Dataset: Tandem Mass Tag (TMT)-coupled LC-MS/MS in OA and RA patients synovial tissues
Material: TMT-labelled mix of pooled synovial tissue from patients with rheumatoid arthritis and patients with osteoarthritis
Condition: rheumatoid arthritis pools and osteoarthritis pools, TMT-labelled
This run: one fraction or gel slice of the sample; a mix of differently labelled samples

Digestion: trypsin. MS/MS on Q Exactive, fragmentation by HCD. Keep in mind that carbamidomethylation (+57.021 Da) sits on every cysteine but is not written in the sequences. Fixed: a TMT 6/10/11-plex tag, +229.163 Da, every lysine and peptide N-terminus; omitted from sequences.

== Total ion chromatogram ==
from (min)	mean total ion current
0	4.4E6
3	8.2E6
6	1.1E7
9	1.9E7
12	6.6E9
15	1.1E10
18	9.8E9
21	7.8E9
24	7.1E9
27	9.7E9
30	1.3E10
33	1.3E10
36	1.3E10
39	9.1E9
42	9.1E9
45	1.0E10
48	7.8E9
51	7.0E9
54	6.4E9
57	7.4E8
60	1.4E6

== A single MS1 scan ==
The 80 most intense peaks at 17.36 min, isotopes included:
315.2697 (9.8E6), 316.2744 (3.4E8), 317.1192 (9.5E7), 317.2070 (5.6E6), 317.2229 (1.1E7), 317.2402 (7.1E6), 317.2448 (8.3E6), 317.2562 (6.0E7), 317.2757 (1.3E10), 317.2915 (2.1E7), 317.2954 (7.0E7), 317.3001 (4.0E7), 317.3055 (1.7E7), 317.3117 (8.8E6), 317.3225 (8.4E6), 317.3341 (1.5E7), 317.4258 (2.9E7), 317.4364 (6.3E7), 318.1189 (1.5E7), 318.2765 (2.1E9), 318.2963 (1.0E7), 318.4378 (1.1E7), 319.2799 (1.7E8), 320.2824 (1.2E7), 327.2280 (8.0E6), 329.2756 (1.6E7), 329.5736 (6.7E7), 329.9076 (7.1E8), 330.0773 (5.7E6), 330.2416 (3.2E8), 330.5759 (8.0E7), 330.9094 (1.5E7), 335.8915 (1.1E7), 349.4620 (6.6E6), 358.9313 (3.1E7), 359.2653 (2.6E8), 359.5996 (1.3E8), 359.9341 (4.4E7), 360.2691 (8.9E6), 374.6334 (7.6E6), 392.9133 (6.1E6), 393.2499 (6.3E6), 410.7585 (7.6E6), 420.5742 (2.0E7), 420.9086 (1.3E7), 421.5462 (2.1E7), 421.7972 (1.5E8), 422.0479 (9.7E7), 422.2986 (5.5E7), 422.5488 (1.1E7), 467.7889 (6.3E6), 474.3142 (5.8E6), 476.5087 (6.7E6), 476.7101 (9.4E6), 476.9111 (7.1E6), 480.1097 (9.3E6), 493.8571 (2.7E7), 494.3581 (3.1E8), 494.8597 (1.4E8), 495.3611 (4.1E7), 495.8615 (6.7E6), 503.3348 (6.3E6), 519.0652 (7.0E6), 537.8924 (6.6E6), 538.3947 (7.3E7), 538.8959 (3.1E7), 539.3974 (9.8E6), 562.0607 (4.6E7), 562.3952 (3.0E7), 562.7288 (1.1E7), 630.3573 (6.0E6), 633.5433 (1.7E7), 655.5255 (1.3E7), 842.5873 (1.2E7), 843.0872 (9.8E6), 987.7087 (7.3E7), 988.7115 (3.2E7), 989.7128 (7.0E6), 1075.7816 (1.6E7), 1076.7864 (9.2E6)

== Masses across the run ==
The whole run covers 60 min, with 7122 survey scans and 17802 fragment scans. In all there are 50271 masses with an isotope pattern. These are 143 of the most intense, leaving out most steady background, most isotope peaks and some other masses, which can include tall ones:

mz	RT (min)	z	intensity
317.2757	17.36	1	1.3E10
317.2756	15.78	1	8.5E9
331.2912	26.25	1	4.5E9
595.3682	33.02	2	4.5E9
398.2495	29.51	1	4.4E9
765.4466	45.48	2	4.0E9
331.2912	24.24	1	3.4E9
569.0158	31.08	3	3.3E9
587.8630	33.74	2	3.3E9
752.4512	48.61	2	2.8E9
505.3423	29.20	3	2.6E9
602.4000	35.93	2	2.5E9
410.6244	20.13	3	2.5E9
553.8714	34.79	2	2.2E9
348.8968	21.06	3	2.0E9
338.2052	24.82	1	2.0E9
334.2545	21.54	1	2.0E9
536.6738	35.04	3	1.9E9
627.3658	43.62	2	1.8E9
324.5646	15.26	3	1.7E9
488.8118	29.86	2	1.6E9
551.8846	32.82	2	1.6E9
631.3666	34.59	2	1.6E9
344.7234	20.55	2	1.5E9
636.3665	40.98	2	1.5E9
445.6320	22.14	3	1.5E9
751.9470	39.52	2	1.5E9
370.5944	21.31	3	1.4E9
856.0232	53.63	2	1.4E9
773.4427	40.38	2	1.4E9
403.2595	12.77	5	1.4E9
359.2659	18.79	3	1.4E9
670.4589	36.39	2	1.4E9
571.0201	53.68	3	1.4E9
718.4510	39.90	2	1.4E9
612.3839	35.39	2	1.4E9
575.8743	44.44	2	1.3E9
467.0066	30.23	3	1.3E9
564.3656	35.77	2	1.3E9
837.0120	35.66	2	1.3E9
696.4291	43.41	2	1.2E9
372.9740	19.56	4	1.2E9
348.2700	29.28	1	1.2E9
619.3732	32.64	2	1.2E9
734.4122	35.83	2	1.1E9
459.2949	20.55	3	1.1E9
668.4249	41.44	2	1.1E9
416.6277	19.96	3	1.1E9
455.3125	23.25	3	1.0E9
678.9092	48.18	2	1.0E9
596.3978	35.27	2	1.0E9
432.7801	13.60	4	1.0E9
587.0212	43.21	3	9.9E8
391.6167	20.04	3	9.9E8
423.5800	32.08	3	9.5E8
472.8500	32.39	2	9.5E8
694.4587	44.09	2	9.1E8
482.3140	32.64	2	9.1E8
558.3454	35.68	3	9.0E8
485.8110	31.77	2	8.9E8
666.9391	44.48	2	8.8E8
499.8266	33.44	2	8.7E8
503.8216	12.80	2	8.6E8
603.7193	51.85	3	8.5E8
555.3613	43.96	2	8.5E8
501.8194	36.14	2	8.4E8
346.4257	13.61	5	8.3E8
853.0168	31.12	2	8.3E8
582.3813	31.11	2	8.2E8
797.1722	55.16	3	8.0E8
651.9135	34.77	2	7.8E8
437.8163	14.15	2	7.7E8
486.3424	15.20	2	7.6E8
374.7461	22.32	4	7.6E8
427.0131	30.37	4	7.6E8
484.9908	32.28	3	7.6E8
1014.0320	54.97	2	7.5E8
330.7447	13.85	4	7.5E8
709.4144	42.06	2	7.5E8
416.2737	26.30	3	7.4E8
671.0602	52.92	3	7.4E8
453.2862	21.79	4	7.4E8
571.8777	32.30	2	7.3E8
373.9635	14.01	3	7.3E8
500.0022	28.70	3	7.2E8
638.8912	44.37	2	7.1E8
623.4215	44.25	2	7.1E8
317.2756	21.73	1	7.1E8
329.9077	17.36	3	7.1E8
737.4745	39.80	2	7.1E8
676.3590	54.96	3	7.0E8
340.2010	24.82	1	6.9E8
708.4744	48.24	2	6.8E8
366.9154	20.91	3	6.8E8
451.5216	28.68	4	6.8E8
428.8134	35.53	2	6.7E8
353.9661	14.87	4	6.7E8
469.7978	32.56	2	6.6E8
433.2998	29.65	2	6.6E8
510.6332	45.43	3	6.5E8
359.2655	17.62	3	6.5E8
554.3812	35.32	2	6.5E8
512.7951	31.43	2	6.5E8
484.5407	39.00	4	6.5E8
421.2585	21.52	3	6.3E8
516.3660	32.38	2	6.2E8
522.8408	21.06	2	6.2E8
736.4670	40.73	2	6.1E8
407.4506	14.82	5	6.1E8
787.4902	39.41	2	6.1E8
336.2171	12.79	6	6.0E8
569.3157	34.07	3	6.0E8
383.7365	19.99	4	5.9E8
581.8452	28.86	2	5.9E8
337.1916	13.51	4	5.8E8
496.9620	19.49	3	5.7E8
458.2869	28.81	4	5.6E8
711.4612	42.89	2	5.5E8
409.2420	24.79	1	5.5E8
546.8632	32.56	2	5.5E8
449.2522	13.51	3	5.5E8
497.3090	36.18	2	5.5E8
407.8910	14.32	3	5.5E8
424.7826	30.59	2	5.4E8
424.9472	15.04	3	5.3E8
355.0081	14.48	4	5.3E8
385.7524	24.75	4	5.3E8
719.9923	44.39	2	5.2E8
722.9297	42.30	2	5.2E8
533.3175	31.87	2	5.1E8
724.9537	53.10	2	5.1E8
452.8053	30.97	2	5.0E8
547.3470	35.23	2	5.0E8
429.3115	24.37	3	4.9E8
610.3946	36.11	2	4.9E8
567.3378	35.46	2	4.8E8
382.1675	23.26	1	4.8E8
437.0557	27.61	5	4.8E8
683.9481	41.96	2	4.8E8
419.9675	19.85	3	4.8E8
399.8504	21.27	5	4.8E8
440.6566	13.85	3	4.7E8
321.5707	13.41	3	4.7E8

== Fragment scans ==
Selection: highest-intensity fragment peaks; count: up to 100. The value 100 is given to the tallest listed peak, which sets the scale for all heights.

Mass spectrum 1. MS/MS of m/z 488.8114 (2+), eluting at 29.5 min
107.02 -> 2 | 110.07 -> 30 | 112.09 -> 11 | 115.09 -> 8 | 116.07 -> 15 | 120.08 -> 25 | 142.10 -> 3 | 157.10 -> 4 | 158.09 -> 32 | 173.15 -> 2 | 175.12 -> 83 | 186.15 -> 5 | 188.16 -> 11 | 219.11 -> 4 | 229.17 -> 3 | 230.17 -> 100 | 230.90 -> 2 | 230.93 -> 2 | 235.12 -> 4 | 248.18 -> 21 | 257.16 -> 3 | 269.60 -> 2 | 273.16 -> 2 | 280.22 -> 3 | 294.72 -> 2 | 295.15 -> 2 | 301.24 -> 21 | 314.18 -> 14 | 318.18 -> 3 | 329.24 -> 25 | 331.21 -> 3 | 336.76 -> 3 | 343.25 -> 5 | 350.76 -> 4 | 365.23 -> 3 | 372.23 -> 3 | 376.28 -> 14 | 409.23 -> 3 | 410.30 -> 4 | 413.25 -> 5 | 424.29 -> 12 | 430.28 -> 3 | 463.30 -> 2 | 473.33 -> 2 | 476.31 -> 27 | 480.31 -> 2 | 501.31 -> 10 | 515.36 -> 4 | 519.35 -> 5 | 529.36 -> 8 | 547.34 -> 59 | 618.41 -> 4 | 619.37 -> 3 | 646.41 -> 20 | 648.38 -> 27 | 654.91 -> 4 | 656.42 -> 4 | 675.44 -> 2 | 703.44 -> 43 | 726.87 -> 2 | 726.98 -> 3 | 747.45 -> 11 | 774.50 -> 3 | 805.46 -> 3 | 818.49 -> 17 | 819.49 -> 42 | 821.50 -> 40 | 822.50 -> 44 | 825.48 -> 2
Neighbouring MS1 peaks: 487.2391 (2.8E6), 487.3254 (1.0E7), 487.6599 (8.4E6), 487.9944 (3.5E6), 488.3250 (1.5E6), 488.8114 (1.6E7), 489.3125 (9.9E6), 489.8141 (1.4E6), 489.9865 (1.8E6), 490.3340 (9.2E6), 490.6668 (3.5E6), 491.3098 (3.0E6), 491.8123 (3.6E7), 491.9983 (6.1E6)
Annotated peaks:
* 230.17 = intact tag
* 175.12 = y1
* 547.34 = b3
* 703.44 = b5
* 158.09 = y1-NH3
* 476.31 = b2
* 648.38 = y6
* 120.08 = immonium F
* 329.24 = b1
* 301.24 = a1
* 646.41 = b4
* 314.18 = y3-NH3
* 112.09 = immonium R-NH3
* 501.31 = y5
* 519.35 = a3
* 413.25 = y4-NH3
* 219.11 = internal-FA
* 157.10 = internal-VG
* 618.41 = a4
* 331.21 = y3
* 318.18 = internal-FAV
* 430.28 = y4
* 257.16 = y2-NH3
* 675.44 = a5
Sequence: VFAVGVR
Chance of being right: 0.99
Protein: Collagen alpha-3(VI) chain (COL6A3, P12111) (or a close relative)

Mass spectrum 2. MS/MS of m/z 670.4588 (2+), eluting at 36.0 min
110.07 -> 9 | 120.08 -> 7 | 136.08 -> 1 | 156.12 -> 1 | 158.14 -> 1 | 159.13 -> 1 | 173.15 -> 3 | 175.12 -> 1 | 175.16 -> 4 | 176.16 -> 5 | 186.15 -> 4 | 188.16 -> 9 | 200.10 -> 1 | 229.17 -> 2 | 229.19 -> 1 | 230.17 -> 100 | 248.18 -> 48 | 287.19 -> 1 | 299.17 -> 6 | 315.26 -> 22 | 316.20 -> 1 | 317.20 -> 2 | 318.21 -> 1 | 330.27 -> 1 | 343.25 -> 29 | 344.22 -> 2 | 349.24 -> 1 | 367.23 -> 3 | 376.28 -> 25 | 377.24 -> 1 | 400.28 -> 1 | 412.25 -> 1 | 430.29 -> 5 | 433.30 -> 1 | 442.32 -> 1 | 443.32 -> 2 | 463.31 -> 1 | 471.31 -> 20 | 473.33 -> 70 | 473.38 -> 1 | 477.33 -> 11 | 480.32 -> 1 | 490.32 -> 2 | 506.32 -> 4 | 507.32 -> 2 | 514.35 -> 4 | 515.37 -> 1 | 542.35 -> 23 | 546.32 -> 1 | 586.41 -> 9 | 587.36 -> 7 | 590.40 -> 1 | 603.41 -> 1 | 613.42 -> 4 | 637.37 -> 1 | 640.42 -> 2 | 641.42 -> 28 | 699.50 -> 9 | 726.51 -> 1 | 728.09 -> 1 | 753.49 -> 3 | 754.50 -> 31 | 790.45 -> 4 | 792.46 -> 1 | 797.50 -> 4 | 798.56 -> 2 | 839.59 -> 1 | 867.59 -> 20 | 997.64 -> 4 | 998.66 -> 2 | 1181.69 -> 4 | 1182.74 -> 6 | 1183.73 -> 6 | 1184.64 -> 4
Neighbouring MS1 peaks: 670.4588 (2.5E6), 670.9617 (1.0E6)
Annotated peaks:
* 230.17 = intact tag
* 473.33 = y2
* 754.50 = b5
* 343.25 = b1
* 641.42 = b4
* 376.28 = y1
* 542.35 = b3
* 315.26 = a1
* 867.59 = b6
* 471.31 = b2
* 586.41 = y3
* 699.50 = y4
* 299.17 = internal-QAV
* 514.35 = a3
* 443.32 = a2
* 798.56 = y5
* 412.25 = internal-QAVL
* 726.51 = a5
* 200.10 = internal-QA
* 839.59 = a6
Sequence: IQAVLLPK
Chance of being right: 0.99
Protein: Histone H2A type 1-A (H2AC1, Q96QV6) (or a close relative)

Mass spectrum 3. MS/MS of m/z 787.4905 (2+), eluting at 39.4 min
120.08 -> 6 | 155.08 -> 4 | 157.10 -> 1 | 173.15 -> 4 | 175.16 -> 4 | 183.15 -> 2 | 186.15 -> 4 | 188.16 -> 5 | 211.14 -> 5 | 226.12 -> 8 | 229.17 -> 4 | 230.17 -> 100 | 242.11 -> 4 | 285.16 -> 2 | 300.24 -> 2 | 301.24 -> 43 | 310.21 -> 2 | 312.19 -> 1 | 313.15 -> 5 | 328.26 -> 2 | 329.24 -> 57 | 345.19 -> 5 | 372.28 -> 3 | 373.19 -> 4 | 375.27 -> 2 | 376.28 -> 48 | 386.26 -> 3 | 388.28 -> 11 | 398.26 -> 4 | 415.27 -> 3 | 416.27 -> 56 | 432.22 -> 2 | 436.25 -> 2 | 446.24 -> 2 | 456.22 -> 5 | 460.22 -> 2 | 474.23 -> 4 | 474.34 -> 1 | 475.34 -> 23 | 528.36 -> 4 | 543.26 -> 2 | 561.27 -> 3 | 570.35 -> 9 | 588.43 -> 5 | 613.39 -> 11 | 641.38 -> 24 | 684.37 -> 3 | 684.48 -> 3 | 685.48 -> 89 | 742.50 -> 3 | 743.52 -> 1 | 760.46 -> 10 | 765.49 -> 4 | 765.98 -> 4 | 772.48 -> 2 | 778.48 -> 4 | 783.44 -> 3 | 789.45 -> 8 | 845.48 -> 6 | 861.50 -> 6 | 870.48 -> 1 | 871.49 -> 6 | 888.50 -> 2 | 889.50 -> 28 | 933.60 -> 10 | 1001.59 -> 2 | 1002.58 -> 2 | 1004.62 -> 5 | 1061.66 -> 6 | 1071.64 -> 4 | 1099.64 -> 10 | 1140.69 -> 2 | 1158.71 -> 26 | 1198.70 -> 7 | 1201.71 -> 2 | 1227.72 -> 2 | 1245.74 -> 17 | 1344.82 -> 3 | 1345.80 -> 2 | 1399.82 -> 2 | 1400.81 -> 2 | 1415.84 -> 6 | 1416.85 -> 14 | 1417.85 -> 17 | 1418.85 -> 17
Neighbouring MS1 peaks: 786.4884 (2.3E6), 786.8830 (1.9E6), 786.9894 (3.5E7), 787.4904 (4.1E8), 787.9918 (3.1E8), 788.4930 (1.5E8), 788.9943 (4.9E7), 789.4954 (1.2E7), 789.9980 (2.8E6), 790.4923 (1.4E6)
Annotated peaks:
* 230.17 = intact tag
* 685.48 = y4
* 329.24 = b1
* 416.27 = b2
* 376.28 = y1
* 301.24 = a1
* 889.50 = b7
* 1158.71 = y9
* 641.38 = b5
* 475.34 = y2
* 1245.74 = y10
* 613.39 = a5
* 388.28 = a2
* 933.60 = y6
* 1099.64 = b9
* 570.35 = b4
* 226.12 = internal-PGA
* 1198.70 = b10
* 120.08 = immonium F
* 1061.66 = y8
* 861.50 = a7
* 871.49 = b7-H2O
* 588.43 = y3
* 211.14 = internal-PL
* 313.15 = internal-SPGA
* 155.08 = internal-PG
* 778.48 = precursor-H2O 2+
* 242.11 = internal-SPG
* 373.19 = internal-PGAF
* 398.26 = b2-H2O
* 1071.64 = a9
* 474.23 = internal-PGAFT
* 183.15 = internal-PL-CO
* 1227.72 = y10-H2O
* 1140.69 = y9-H2O
* 310.21 = internal-PLV
* 312.19 = internal-TPL
Sequence: VSPGAFTPLVK
Chance of being right: 0.99
Protein: Decorin (DCN, P07585)

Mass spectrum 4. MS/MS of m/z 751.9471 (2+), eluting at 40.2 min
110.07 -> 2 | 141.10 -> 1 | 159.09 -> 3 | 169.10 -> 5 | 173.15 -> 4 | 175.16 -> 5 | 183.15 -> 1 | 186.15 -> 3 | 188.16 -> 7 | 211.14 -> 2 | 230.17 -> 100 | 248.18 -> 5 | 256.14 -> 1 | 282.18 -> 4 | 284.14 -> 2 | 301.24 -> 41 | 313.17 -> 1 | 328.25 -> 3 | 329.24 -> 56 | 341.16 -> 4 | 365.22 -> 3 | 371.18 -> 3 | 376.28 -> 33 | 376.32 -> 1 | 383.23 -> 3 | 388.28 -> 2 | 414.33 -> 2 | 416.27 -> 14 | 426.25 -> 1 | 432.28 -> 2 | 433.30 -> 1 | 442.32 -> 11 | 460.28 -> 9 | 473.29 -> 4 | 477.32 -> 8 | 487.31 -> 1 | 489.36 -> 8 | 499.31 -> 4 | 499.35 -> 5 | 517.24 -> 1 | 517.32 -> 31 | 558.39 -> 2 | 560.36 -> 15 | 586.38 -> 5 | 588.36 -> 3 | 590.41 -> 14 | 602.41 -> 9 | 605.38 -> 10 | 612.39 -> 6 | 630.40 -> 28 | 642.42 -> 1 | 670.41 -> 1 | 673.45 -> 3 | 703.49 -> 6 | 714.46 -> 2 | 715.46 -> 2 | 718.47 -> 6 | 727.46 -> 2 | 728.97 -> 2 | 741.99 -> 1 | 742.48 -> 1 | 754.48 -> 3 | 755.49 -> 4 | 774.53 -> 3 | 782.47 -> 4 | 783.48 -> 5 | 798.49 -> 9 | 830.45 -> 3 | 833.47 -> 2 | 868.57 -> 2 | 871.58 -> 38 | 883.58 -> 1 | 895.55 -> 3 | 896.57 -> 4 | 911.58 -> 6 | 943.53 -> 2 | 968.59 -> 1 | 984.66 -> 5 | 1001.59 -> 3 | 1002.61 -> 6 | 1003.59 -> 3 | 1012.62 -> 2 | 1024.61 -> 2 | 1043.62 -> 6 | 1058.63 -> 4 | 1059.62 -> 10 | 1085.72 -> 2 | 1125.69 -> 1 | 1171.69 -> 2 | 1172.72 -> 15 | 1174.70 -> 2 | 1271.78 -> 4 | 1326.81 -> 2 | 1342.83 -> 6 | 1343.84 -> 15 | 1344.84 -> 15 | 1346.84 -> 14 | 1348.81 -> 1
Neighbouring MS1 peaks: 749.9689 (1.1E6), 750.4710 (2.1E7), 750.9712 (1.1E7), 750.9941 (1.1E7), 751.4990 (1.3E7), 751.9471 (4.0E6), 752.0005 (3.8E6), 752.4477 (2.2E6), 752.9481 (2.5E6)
Annotated peaks:
* 230.17 = intact tag
* 329.24 = b1
* 301.24 = a1
* 376.28 = y1
* 560.36 = y3
* 460.28 = b2
* 1043.62 = y7
* 673.45 = y4
* 830.45 = b5
* 371.18 = internal-PIC
* 833.47 = y5
* 943.53 = b6
* 432.28 = a2
* 670.41 = b4
* 642.42 = a4
Sequence: VMPICLPSK
Chance of being right: 0.99
Protein: Haptoglobin (HP, P00738) (or a close relative)
Further peaks fit a co-eluting peptide: VSTLPAITLK, 2+, precursor 750.99. Ions: b2 416.27, y2 489.36, b3 517.32, y3 590.41, b4 630.40, y4 703.49, y5 774.53, b6 798.49, y6 871.58, b7 911.58, y7 984.66, b8 1012.62, y8 1085.72

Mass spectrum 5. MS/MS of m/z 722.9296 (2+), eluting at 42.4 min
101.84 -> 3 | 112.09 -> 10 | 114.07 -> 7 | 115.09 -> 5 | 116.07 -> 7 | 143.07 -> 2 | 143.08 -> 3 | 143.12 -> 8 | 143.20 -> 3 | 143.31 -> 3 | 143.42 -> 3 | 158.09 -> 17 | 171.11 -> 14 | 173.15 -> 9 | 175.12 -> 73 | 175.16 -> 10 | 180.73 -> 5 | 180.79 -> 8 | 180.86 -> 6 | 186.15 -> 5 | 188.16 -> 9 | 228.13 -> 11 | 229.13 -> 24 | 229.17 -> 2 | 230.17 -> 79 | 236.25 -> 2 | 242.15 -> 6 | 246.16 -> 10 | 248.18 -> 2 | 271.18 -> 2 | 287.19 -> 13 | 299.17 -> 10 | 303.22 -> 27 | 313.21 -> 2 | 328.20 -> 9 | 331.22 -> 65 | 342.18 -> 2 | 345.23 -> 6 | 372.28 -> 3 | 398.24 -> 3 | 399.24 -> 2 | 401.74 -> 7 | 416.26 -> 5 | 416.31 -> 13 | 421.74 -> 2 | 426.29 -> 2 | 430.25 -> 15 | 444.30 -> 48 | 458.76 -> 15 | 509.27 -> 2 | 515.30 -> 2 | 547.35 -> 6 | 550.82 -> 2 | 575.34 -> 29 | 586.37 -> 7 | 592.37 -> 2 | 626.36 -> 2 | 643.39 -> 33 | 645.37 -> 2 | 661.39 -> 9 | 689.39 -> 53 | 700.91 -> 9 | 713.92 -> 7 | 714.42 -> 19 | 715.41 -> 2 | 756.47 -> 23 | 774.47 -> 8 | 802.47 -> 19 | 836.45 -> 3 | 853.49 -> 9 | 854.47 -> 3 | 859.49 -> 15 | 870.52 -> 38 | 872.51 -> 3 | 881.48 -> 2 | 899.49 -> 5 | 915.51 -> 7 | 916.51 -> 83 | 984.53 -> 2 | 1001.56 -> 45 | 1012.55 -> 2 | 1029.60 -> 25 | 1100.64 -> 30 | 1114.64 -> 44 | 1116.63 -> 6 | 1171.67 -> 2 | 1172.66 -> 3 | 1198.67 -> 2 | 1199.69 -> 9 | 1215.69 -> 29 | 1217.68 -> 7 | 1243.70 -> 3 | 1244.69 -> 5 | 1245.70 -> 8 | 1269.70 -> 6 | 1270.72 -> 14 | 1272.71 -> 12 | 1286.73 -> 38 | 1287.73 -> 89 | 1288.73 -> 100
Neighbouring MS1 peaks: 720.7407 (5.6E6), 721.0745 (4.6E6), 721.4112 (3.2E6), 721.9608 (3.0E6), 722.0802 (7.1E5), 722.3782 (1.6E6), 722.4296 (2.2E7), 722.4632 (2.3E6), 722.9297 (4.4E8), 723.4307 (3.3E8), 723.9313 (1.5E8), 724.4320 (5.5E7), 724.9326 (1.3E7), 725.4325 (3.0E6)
Annotated peaks:
* 916.51 = b7
* 230.17 = intact tag
* 175.12 = y1
* 331.22 = b1
* 689.39 = b4
* 444.30 = b2
* 1001.56 = y10
* 1114.64 = y11
* 870.52 = y9
* 643.39 = y7
* 1100.64 = b9
* 575.34 = b3
* 303.22 = a1
* 1029.60 = b8
* 229.13 = y2-NH3
* 756.47 = y8
* 714.42 = precursor-NH3 2+
* 802.47 = b5
* 158.09 = y1-NH3
* 859.49 = b6
* 171.11 = internal-LG
* 416.31 = a2
* 228.13 = internal-NL
* 112.09 = immonium R-NH3
* 299.17 = internal-GGLA
* 246.16 = y2
* 853.49 = y9-NH3
* 661.39 = a4
* 328.20 = y3-NH3
* 774.47 = a5
* 143.12 = internal-LG-CO
* 713.92 = precursor-H2O 2+
* 586.37 = y6
* 547.35 = a3
* 345.23 = y3
* 242.15 = internal-GLA
* 899.49 = b7-NH3
* 416.26 = y4
* 426.29 = b2-H2O
* 342.18 = internal-NLGG
* 626.36 = y7-NH3
* 984.53 = y10-NH3
* 399.24 = y4-NH3
Sequence: TLMNLGGLAVAR
Chance of being right: 0.99
Protein: Transgelin-2 (TAGLN2, P37802)

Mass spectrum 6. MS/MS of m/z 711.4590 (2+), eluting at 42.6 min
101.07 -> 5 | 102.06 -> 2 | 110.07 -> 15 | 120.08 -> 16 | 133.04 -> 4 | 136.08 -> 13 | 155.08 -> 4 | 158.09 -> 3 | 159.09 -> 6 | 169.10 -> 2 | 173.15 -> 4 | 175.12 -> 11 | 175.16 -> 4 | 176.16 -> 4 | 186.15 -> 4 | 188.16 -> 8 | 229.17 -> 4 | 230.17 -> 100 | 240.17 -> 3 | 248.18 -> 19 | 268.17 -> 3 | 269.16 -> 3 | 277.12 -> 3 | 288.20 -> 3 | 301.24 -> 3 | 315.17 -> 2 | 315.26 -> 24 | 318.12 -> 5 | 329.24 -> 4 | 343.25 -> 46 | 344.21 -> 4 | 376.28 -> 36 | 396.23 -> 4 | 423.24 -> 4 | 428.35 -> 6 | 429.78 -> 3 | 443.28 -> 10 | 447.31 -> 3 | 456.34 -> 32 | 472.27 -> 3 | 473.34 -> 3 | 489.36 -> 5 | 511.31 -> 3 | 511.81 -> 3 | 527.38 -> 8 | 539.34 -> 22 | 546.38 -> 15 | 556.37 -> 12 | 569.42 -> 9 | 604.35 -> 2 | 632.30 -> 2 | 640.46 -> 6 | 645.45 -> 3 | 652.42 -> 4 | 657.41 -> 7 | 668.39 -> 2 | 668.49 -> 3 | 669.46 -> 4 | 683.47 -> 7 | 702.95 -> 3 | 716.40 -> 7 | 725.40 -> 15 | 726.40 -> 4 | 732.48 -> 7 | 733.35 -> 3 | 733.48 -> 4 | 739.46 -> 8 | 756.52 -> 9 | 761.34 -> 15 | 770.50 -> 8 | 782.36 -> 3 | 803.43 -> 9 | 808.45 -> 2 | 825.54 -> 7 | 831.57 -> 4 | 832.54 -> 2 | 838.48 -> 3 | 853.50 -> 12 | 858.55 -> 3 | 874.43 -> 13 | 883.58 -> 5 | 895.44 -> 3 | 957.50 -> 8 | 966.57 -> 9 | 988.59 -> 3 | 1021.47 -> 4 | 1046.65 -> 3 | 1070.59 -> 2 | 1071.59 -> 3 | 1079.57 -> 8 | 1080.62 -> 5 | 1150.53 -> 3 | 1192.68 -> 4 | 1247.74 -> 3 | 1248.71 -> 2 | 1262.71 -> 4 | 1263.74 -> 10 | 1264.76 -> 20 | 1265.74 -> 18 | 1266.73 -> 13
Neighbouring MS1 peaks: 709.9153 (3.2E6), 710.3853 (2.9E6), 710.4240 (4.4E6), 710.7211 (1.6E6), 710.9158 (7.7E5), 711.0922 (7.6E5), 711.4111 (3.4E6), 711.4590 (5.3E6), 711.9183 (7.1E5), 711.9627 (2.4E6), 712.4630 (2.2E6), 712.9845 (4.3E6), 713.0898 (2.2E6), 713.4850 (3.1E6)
Annotated peaks:
* 230.17 = intact tag
* 343.25 = b1
* 376.28 = y1
* 456.34 = b2
* 315.26 = a1
* 539.34 = y2
* 136.08 = immonium Y
* 853.50 = y5
* 569.42 = b3
* 770.50 = b5
* 739.46 = y4
* 683.47 = b4
* 428.35 = a2
* 883.58 = b6
* 652.42 = y3
* 1046.65 = b7
* 702.95 = precursor-NH3 2+
* 315.17 = internal-INS
Sequence: LIINSLYK
Chance of being right: 0.99
Protein: Endoplasmin (HSP90B1, P14625)

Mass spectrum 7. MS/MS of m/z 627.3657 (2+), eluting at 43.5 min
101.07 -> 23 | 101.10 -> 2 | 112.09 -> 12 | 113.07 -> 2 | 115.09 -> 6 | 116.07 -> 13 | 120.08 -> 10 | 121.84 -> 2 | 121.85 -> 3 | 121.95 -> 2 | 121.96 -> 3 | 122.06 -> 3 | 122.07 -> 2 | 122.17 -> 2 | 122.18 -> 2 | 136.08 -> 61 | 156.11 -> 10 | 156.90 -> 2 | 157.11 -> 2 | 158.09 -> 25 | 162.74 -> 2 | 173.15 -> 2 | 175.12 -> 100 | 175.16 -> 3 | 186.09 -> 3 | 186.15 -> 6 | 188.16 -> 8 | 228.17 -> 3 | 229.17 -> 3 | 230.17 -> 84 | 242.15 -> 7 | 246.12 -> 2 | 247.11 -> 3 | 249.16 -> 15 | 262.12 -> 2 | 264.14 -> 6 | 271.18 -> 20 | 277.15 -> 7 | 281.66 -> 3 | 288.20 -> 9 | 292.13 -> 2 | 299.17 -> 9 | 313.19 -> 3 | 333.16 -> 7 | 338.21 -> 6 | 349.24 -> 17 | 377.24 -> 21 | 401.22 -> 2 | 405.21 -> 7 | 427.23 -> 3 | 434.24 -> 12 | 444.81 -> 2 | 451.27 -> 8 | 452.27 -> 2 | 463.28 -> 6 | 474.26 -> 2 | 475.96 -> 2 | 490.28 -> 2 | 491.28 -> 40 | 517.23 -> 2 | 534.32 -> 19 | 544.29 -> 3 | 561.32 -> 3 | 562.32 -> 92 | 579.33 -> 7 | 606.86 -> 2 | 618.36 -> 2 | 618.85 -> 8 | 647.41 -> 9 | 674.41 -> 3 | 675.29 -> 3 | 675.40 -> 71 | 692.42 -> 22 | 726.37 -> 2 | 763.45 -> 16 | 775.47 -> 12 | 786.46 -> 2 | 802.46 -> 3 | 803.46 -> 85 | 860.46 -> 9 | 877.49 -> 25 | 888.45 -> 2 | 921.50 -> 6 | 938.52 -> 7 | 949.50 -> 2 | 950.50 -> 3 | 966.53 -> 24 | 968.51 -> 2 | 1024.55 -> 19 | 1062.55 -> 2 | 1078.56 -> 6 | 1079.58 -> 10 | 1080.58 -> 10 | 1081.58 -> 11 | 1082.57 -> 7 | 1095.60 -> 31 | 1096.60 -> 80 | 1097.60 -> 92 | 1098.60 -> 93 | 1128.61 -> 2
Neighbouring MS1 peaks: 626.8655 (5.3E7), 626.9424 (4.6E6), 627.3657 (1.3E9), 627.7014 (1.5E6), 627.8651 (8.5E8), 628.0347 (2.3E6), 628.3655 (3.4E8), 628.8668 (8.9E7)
Annotated peaks:
* 175.12 = y1
* 562.32 = b3
* 803.46 = b5
* 230.17 = intact tag
* 675.40 = b4
* 136.08 = immonium Y
* 491.28 = b2
* 158.09 = y1-NH3
* 877.49 = y7
* 966.53 = b6
* 101.07 = immonium Q
* 377.24 = b1
* 271.18 = y2-NH3
* 534.32 = a3
* 349.24 = a1
* 763.45 = y6
* 249.16 = internal-YL-CO
* 434.24 = y3-NH3
* 112.09 = immonium R-NH3
* 775.47 = a5
* 120.08 = immonium F
* 647.41 = a4
* 860.46 = y7-NH3
* 299.17 = internal-NAL
* 288.20 = y2
* 618.85 = precursor-NH3 2+
* 451.27 = y3
* 405.21 = internal-LQY
* 242.15 = internal-LQ
* 579.33 = y4
* 277.15 = internal-YL
* 264.14 = internal-QY-CO
* 463.28 = a2
* 313.19 = internal-ALQ
* 186.09 = internal-NA
* 427.23 = internal-NALQ
* 561.32 = y4-H2O
* 474.26 = b2-NH3
* 618.36 = precursor-H2O 2+
* 949.50 = b6-NH3
* 292.13 = internal-QY
* 157.11 = y1-H2O
Sequence: FNALQYLR
Chance of being right: 0.99
Protein: Lumican (LUM, P51884)

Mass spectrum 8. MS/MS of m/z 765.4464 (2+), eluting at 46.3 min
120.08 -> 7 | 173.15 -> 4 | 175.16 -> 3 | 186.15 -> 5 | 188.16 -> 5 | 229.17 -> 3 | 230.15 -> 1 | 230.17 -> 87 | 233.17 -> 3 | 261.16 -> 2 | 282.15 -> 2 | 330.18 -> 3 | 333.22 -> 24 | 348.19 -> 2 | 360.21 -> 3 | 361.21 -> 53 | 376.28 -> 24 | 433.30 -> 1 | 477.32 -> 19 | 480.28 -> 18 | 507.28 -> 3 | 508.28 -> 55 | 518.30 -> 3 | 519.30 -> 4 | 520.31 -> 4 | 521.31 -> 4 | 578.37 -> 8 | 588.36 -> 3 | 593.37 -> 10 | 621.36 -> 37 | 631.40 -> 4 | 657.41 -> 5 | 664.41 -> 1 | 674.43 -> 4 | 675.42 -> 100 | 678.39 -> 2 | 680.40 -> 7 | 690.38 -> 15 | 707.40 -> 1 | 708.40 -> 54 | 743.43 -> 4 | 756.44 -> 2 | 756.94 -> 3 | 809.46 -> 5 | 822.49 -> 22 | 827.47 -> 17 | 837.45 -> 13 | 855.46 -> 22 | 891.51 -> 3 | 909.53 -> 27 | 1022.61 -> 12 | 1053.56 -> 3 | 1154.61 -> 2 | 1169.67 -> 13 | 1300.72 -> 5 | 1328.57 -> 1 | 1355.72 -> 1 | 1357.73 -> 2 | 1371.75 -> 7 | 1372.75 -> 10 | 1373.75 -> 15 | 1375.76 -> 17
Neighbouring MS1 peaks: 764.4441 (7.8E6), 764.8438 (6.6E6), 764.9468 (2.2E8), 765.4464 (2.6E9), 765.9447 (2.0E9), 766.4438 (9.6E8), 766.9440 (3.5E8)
Annotated peaks:
* 675.42 = y4
* 230.17 = intact tag
* 508.28 = b2
* 708.40 = b4
* 361.21 = b1
* 621.36 = b3
* 909.53 = y6
* 333.22 = a1
* 376.28 = y1
* 822.49 = y5
* 855.46 = b5
* 477.32 = y2
* 480.28 = a2
* 827.47 = a5
* 690.38 = b4-H2O
* 837.45 = b5-H2O
* 1169.67 = y8
* 1022.61 = y7
* 593.37 = a3
* 578.37 = y3
* 120.08 = immonium F
* 680.40 = a4
* 657.41 = y4-H2O
* 1053.56 = b7
* 233.17 = internal-FL-CO
* 756.94 = precursor-H2O 2+ M+1
* 330.18 = internal-FLS-H2O
* 261.16 = internal-FL
* 756.44 = precursor-H2O 2+
* 348.19 = internal-FLS
* 1154.61 = b8
Sequence: MFLSFPTTK
Chance of being right: 0.99
Protein: Hemoglobin subunit alpha (HBA1, P69905) (or a close relative)

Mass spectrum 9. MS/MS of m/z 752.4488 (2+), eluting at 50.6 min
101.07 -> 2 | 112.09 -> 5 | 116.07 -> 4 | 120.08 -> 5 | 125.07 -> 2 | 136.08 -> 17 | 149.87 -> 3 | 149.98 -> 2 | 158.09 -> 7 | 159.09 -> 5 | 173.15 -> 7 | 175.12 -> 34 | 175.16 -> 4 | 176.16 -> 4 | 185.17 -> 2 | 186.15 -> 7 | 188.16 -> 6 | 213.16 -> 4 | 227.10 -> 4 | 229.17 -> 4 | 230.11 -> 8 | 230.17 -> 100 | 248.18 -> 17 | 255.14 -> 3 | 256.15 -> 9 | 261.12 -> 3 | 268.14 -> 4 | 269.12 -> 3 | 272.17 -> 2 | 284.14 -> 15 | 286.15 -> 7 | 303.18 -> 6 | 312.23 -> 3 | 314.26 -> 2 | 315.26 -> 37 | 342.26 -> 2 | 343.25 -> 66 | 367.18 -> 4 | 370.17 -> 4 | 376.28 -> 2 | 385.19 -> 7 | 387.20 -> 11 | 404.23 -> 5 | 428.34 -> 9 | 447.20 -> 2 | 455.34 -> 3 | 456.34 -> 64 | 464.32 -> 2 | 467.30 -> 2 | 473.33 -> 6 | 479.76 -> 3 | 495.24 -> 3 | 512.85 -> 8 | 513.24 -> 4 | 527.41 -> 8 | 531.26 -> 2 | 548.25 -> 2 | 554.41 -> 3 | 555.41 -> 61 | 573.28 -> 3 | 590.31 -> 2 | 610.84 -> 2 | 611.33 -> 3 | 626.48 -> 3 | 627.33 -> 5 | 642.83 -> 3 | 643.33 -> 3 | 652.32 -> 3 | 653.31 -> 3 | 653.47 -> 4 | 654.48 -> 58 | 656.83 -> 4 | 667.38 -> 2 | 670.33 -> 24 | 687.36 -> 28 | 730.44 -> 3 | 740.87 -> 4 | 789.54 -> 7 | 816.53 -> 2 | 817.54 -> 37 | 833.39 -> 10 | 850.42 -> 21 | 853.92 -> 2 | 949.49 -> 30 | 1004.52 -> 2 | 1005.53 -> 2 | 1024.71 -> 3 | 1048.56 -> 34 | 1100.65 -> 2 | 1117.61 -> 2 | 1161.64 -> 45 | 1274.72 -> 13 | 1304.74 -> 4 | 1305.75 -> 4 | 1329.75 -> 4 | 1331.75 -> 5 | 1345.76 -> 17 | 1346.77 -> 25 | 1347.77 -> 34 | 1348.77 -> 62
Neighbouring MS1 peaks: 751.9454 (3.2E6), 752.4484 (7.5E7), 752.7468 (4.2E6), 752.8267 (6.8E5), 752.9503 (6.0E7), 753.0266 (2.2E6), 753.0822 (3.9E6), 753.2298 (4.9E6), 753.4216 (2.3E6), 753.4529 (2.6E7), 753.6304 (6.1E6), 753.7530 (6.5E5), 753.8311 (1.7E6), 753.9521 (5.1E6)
Annotated peaks:
* 230.17 = intact tag
* 343.25 = b1
* 456.34 = b2
* 555.41 = b3
* 654.48 = b4
* 1161.64 = y9
* 315.26 = a1
* 817.54 = b5
* 175.12 = y1
* 1048.56 = y8
* 949.49 = y7
* 687.36 = y5
* 670.33 = y5-NH3
* 850.42 = y6
* 136.08 = immonium Y
* 284.14 = internal-PW
* 387.20 = y3-NH3
* 833.39 = y6-NH3
* 428.34 = a2
* 256.15 = internal-PW-CO
* 230.11 = internal-TQ
* 527.41 = a3
* 385.19 = internal-PWT
* 286.15 = y2-NH3
* 789.54 = a5
* 158.09 = y1-NH3
* 303.18 = y2
* 159.09 = immonium W
* 404.23 = y3
* 112.09 = immonium R-NH3
* 513.24 = internal-PWTQ
* 367.18 = internal-PWT-H2O
* 213.16 = internal-LV
* 626.48 = a4
* 312.23 = internal-LVV
* 261.12 = internal-YP
* 573.28 = y4-NH3
* 590.31 = y4
* 447.20 = internal-YPW
* 185.17 = internal-LV-CO
* 101.07 = immonium Q
* 548.25 = internal-YPWT
Sequence: LLVVYPWTQR
Chance of being right: 0.99
Protein: Hemoglobin subunit beta (HBB, P68871) (or a close relative)

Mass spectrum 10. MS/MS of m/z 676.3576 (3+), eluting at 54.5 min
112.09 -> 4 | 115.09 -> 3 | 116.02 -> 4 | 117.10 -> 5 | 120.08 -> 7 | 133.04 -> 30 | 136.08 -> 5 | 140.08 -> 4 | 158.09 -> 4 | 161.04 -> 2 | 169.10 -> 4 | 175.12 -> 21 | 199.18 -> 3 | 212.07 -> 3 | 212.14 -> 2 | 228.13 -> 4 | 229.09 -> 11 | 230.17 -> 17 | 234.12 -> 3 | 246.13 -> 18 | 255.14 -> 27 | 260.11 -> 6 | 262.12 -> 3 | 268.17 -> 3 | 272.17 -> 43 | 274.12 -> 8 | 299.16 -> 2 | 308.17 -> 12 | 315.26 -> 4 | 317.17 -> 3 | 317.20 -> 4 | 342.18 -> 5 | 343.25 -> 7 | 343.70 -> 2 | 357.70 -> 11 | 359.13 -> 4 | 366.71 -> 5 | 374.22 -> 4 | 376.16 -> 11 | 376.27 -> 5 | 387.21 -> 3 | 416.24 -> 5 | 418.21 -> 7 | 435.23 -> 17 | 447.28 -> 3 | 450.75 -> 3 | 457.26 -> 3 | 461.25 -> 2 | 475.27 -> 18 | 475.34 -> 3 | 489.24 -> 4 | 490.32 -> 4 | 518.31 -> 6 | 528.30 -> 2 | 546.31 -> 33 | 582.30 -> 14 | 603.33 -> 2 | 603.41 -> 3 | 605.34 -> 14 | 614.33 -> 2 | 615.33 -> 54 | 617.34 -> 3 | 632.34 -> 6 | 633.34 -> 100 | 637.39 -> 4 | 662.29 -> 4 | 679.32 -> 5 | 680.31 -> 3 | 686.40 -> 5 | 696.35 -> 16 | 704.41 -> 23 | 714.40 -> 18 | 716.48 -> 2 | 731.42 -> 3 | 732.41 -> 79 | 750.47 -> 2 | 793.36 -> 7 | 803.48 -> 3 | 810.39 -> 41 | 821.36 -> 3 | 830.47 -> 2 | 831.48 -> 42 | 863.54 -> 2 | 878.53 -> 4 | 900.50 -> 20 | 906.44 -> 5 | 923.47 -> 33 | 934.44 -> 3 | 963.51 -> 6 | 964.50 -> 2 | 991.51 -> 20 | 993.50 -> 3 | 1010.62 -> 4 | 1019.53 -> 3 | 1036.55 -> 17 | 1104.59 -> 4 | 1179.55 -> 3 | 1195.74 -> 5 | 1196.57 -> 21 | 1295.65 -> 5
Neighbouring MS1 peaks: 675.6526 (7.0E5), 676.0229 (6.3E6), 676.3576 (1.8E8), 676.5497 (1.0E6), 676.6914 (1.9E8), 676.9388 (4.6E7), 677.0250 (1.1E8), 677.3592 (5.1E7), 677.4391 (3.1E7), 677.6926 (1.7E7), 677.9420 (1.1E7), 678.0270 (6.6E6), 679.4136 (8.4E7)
Annotated peaks:
* 633.34 = b5
* 732.41 = b6
* 615.33 = b5-H2O
* 272.17 = y2
* 831.48 = b7
* 810.39 = y6
* 546.31 = b4
* 923.47 = y7
* 133.04 = immonium C(cam)
* 255.14 = y2-NH3
* 704.41 = a6
* 175.12 = y1
* 991.51 = b8
* 714.40 = b6-H2O
* 246.13 = internal-CL-CO
* 475.27 = b3
* 230.17 = intact tag
* 1036.55 = y8
* 435.23 = y3
* 696.35 = y5
* 605.34 = a5
* 582.30 = y4
* 229.09 = internal-NN
* 376.16 = internal-NNF
* 274.12 = internal-CL
* 793.36 = y6-NH3
* 418.21 = y3-NH3
* 120.08 = immonium F
* 518.31 = a4
* 260.11 = internal-VC
* 963.51 = a8
* 679.32 = y5-NH3
* 906.44 = y7-NH3
* 342.18 = internal-LNN
* 1295.65 = y10
* 136.08 = immonium Y
* 228.13 = internal-LN
* 374.22 = b2
* 158.09 = y1-NH3
* 112.09 = immonium R-NH3
* 1104.59 = b9
* 489.24 = internal-LNNF
* 317.20 = b1
* 387.21 = internal-CLL
* 1179.55 = y9-NH3
* 1019.53 = y8-NH3
* 262.12 = internal-NF
* 234.12 = internal-NF-CO
* 447.28 = a3
* 803.48 = a7
* 457.26 = b3-H2O
* 528.30 = b4-H2O
Sequence: SGTASVVCLLNNFYPR
Chance of being right: 0.99
Protein: Immunoglobulin kappa light chain (P0DOX7) (or a close relative)
Further peaks fit a co-eluting peptide: LFFLQVK, 2+, precursor 676.94. Ions: y1 376.27, y2 475.34, b2 490.32, b3 637.39, y4 716.48, b4 750.47, b5 878.53, y6 1010.62

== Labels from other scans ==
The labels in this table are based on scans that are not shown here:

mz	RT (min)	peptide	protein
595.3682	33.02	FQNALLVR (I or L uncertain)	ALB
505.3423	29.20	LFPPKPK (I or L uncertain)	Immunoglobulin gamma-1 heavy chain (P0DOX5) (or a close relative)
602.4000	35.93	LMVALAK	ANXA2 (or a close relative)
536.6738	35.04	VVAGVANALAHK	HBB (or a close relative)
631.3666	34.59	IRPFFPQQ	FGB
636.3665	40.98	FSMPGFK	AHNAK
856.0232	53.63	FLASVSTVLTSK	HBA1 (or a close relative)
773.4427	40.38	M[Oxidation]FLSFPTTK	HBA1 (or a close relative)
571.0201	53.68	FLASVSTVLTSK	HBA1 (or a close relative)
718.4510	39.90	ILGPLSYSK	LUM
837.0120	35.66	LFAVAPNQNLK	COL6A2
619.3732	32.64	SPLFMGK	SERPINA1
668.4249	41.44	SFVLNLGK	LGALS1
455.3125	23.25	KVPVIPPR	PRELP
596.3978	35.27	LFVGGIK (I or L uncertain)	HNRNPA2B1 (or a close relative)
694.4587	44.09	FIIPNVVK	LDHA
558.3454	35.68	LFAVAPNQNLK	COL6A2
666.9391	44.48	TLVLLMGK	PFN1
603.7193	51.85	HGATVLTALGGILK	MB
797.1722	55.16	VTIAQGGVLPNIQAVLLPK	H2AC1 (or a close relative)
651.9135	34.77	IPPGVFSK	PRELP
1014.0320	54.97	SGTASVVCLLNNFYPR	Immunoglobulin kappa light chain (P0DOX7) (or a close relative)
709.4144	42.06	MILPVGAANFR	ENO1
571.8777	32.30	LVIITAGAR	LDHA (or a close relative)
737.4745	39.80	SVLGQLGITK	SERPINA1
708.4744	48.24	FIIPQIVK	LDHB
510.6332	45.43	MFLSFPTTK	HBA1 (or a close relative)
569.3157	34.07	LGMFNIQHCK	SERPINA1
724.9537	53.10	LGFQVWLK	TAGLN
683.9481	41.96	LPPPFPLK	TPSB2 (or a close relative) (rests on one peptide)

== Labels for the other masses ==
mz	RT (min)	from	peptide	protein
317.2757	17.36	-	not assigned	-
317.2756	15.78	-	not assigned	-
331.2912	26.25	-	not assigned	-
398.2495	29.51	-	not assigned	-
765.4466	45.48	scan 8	MFLSFPTTK	HBA1 (or a close relative)
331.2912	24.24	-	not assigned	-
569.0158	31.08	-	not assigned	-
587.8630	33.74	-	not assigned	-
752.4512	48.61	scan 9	LLVVYPWTQR	HBB (or a close relative)
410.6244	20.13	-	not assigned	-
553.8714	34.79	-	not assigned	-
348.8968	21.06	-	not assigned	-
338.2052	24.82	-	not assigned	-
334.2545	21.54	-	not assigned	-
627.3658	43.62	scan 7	FNALQYLR	LUM
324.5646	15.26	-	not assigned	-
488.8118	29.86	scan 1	VFAVGVR	COL6A3 (or a close relative)
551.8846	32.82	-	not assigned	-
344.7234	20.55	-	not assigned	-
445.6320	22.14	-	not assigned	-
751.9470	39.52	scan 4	VMPICLPSK	HP (or a close relative)
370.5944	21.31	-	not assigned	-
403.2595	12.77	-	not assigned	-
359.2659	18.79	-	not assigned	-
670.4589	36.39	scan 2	IQAVLLPK	H2AC1 (or a close relative)
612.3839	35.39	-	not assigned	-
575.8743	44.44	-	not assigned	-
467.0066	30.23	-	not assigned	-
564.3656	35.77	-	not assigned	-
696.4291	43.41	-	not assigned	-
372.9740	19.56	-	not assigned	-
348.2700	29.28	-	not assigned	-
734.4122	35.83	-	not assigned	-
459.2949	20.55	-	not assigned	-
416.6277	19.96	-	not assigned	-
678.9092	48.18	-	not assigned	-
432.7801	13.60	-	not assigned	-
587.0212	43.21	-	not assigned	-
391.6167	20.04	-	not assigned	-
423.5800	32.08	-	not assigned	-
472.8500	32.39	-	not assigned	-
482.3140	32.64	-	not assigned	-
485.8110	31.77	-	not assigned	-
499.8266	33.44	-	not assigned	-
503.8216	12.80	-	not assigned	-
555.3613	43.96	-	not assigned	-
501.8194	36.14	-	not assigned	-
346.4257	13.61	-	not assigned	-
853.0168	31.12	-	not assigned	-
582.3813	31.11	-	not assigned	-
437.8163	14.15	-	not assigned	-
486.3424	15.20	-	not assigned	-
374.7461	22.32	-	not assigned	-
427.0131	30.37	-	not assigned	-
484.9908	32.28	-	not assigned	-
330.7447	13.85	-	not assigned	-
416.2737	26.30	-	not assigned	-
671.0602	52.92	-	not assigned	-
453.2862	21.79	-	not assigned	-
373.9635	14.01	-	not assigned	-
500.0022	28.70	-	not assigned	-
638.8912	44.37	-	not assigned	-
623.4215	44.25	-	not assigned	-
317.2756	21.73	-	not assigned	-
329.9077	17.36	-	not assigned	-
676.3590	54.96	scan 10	SGTASVVCLLNNFYPR	Immunoglobulin kappa light chain (P0DOX7) (or a close relative)
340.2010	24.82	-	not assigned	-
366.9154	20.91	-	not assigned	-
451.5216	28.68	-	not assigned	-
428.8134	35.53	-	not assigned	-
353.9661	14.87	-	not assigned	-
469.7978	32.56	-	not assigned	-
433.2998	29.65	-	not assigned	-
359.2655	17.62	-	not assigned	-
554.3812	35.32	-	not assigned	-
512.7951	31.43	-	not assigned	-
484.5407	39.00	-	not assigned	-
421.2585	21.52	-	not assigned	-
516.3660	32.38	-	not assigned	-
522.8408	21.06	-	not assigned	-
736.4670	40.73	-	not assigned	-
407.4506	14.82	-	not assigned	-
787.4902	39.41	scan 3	VSPGAFTPLVK	DCN
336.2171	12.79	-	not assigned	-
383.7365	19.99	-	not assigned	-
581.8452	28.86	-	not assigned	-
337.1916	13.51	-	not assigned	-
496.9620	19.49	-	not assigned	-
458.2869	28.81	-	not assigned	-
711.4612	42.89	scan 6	LIINSLYK	HSP90B1
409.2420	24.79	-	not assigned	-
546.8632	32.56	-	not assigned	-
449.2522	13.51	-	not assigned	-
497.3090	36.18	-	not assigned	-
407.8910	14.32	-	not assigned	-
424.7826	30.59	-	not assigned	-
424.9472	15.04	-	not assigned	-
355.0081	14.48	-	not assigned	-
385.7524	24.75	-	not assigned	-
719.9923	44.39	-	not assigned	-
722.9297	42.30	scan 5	TLMNLGGLAVAR	TAGLN2
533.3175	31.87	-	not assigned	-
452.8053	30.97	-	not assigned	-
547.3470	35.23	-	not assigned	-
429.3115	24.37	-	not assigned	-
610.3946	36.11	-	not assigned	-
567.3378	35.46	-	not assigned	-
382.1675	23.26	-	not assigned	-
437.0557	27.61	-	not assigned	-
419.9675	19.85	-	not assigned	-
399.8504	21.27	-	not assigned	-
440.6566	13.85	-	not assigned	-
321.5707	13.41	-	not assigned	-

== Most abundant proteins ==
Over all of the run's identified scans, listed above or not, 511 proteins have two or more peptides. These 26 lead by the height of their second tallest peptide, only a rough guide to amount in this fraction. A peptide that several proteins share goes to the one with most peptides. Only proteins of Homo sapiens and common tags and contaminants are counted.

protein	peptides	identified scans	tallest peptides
Hemoglobin subunit beta (HBB, P68871)	13	48	4.6E9 2.8E9 1.9E9
Hemoglobin subunit alpha (HBA1, P69905)	11	53	4.0E9 1.4E9 3.5E7
Lumican (LUM, P51884)	7	14	1.8E9 1.4E9 6.8E7
Histone H2A type 1-A (H2AC1, Q96QV6) (or a close relative)	7	18	1.4E9 8.0E8 8.0E7
Prolargin (PRELP, P51888)	9	27	1.0E9 7.8E8 2.6E8
L-lactate dehydrogenase A chain (LDHA, P00338)	6	11	9.1E8 7.3E8 9.7E6
Alpha-1-antitrypsin (SERPINA1, P01009)	11	26	1.2E9 7.1E8 6.0E8
Mimecan (OGN, P20774)	5	13	7.7E8 6.5E8 3.6E7
Collagen alpha-3(VI) chain (COL6A3, P12111)	43	63	1.6E9 4.7E8 3.9E8
Neuroblast differentiation-associated protein AHNAK (AHNAK, Q09666)	12	20	1.5E9 3.9E8 6.9E7
Endoplasmin (HSP90B1, P14625)	4	7	5.5E8 3.8E8 7.2E7
Collagen alpha-2(VI) chain (COL6A2, P12110)	8	12	9.0E8 3.7E8 3.5E7
Collagen alpha-1(XIV) chain (COL14A1, Q05707)	9	19	4.5E8 3.2E8 7.2E7
Albumin (ALB, P02768)	43	77	4.5E9 2.8E8 2.7E8
Decorin (DCN, P07585)	5	11	6.1E8 2.5E8 7.6E7
Immunoglobulin gamma-1 heavy chain (P0DOX5) (or a close relative)	12	25	2.6E9 2.4E8 3.9E7
Calreticulin (CALR, P27797)	4	6	3.4E8 2.4E8 1.6E7
Fibronectin (FN1, P02751)	19	28	4.0E8 2.2E8 1.2E8
Small ribosomal subunit protein eS4, X isoform (RPS4X, P62701)	3	6	3.5E8 2.2E8 1.7E8
Filamin-A (FLNA, P21333)	14	20	3.5E8 1.8E8 1.5E8
Transgelin (TAGLN, Q01995)	2	18	5.1E8 1.8E8
Tubulin beta chain (TUBB, P07437) (or a close relative)	9	16	5.6E8 1.8E8 8.1E7
Asporin (ASPN, Q9BXN1)	7	15	3.4E8 1.8E8 3.1E7
Immunoglobulin heavy constant mu (IGHM, P01871)	6	9	1.9E8 1.6E8 4.6E7
Glutathione S-transferase omega-1 (GSTO1, P78417)	3	8	2.2E8 1.6E8 4.7E6
Proteoglycan 4 (PRG4, Q92954)	9	15	2.0E8 1.5E8 1.5E7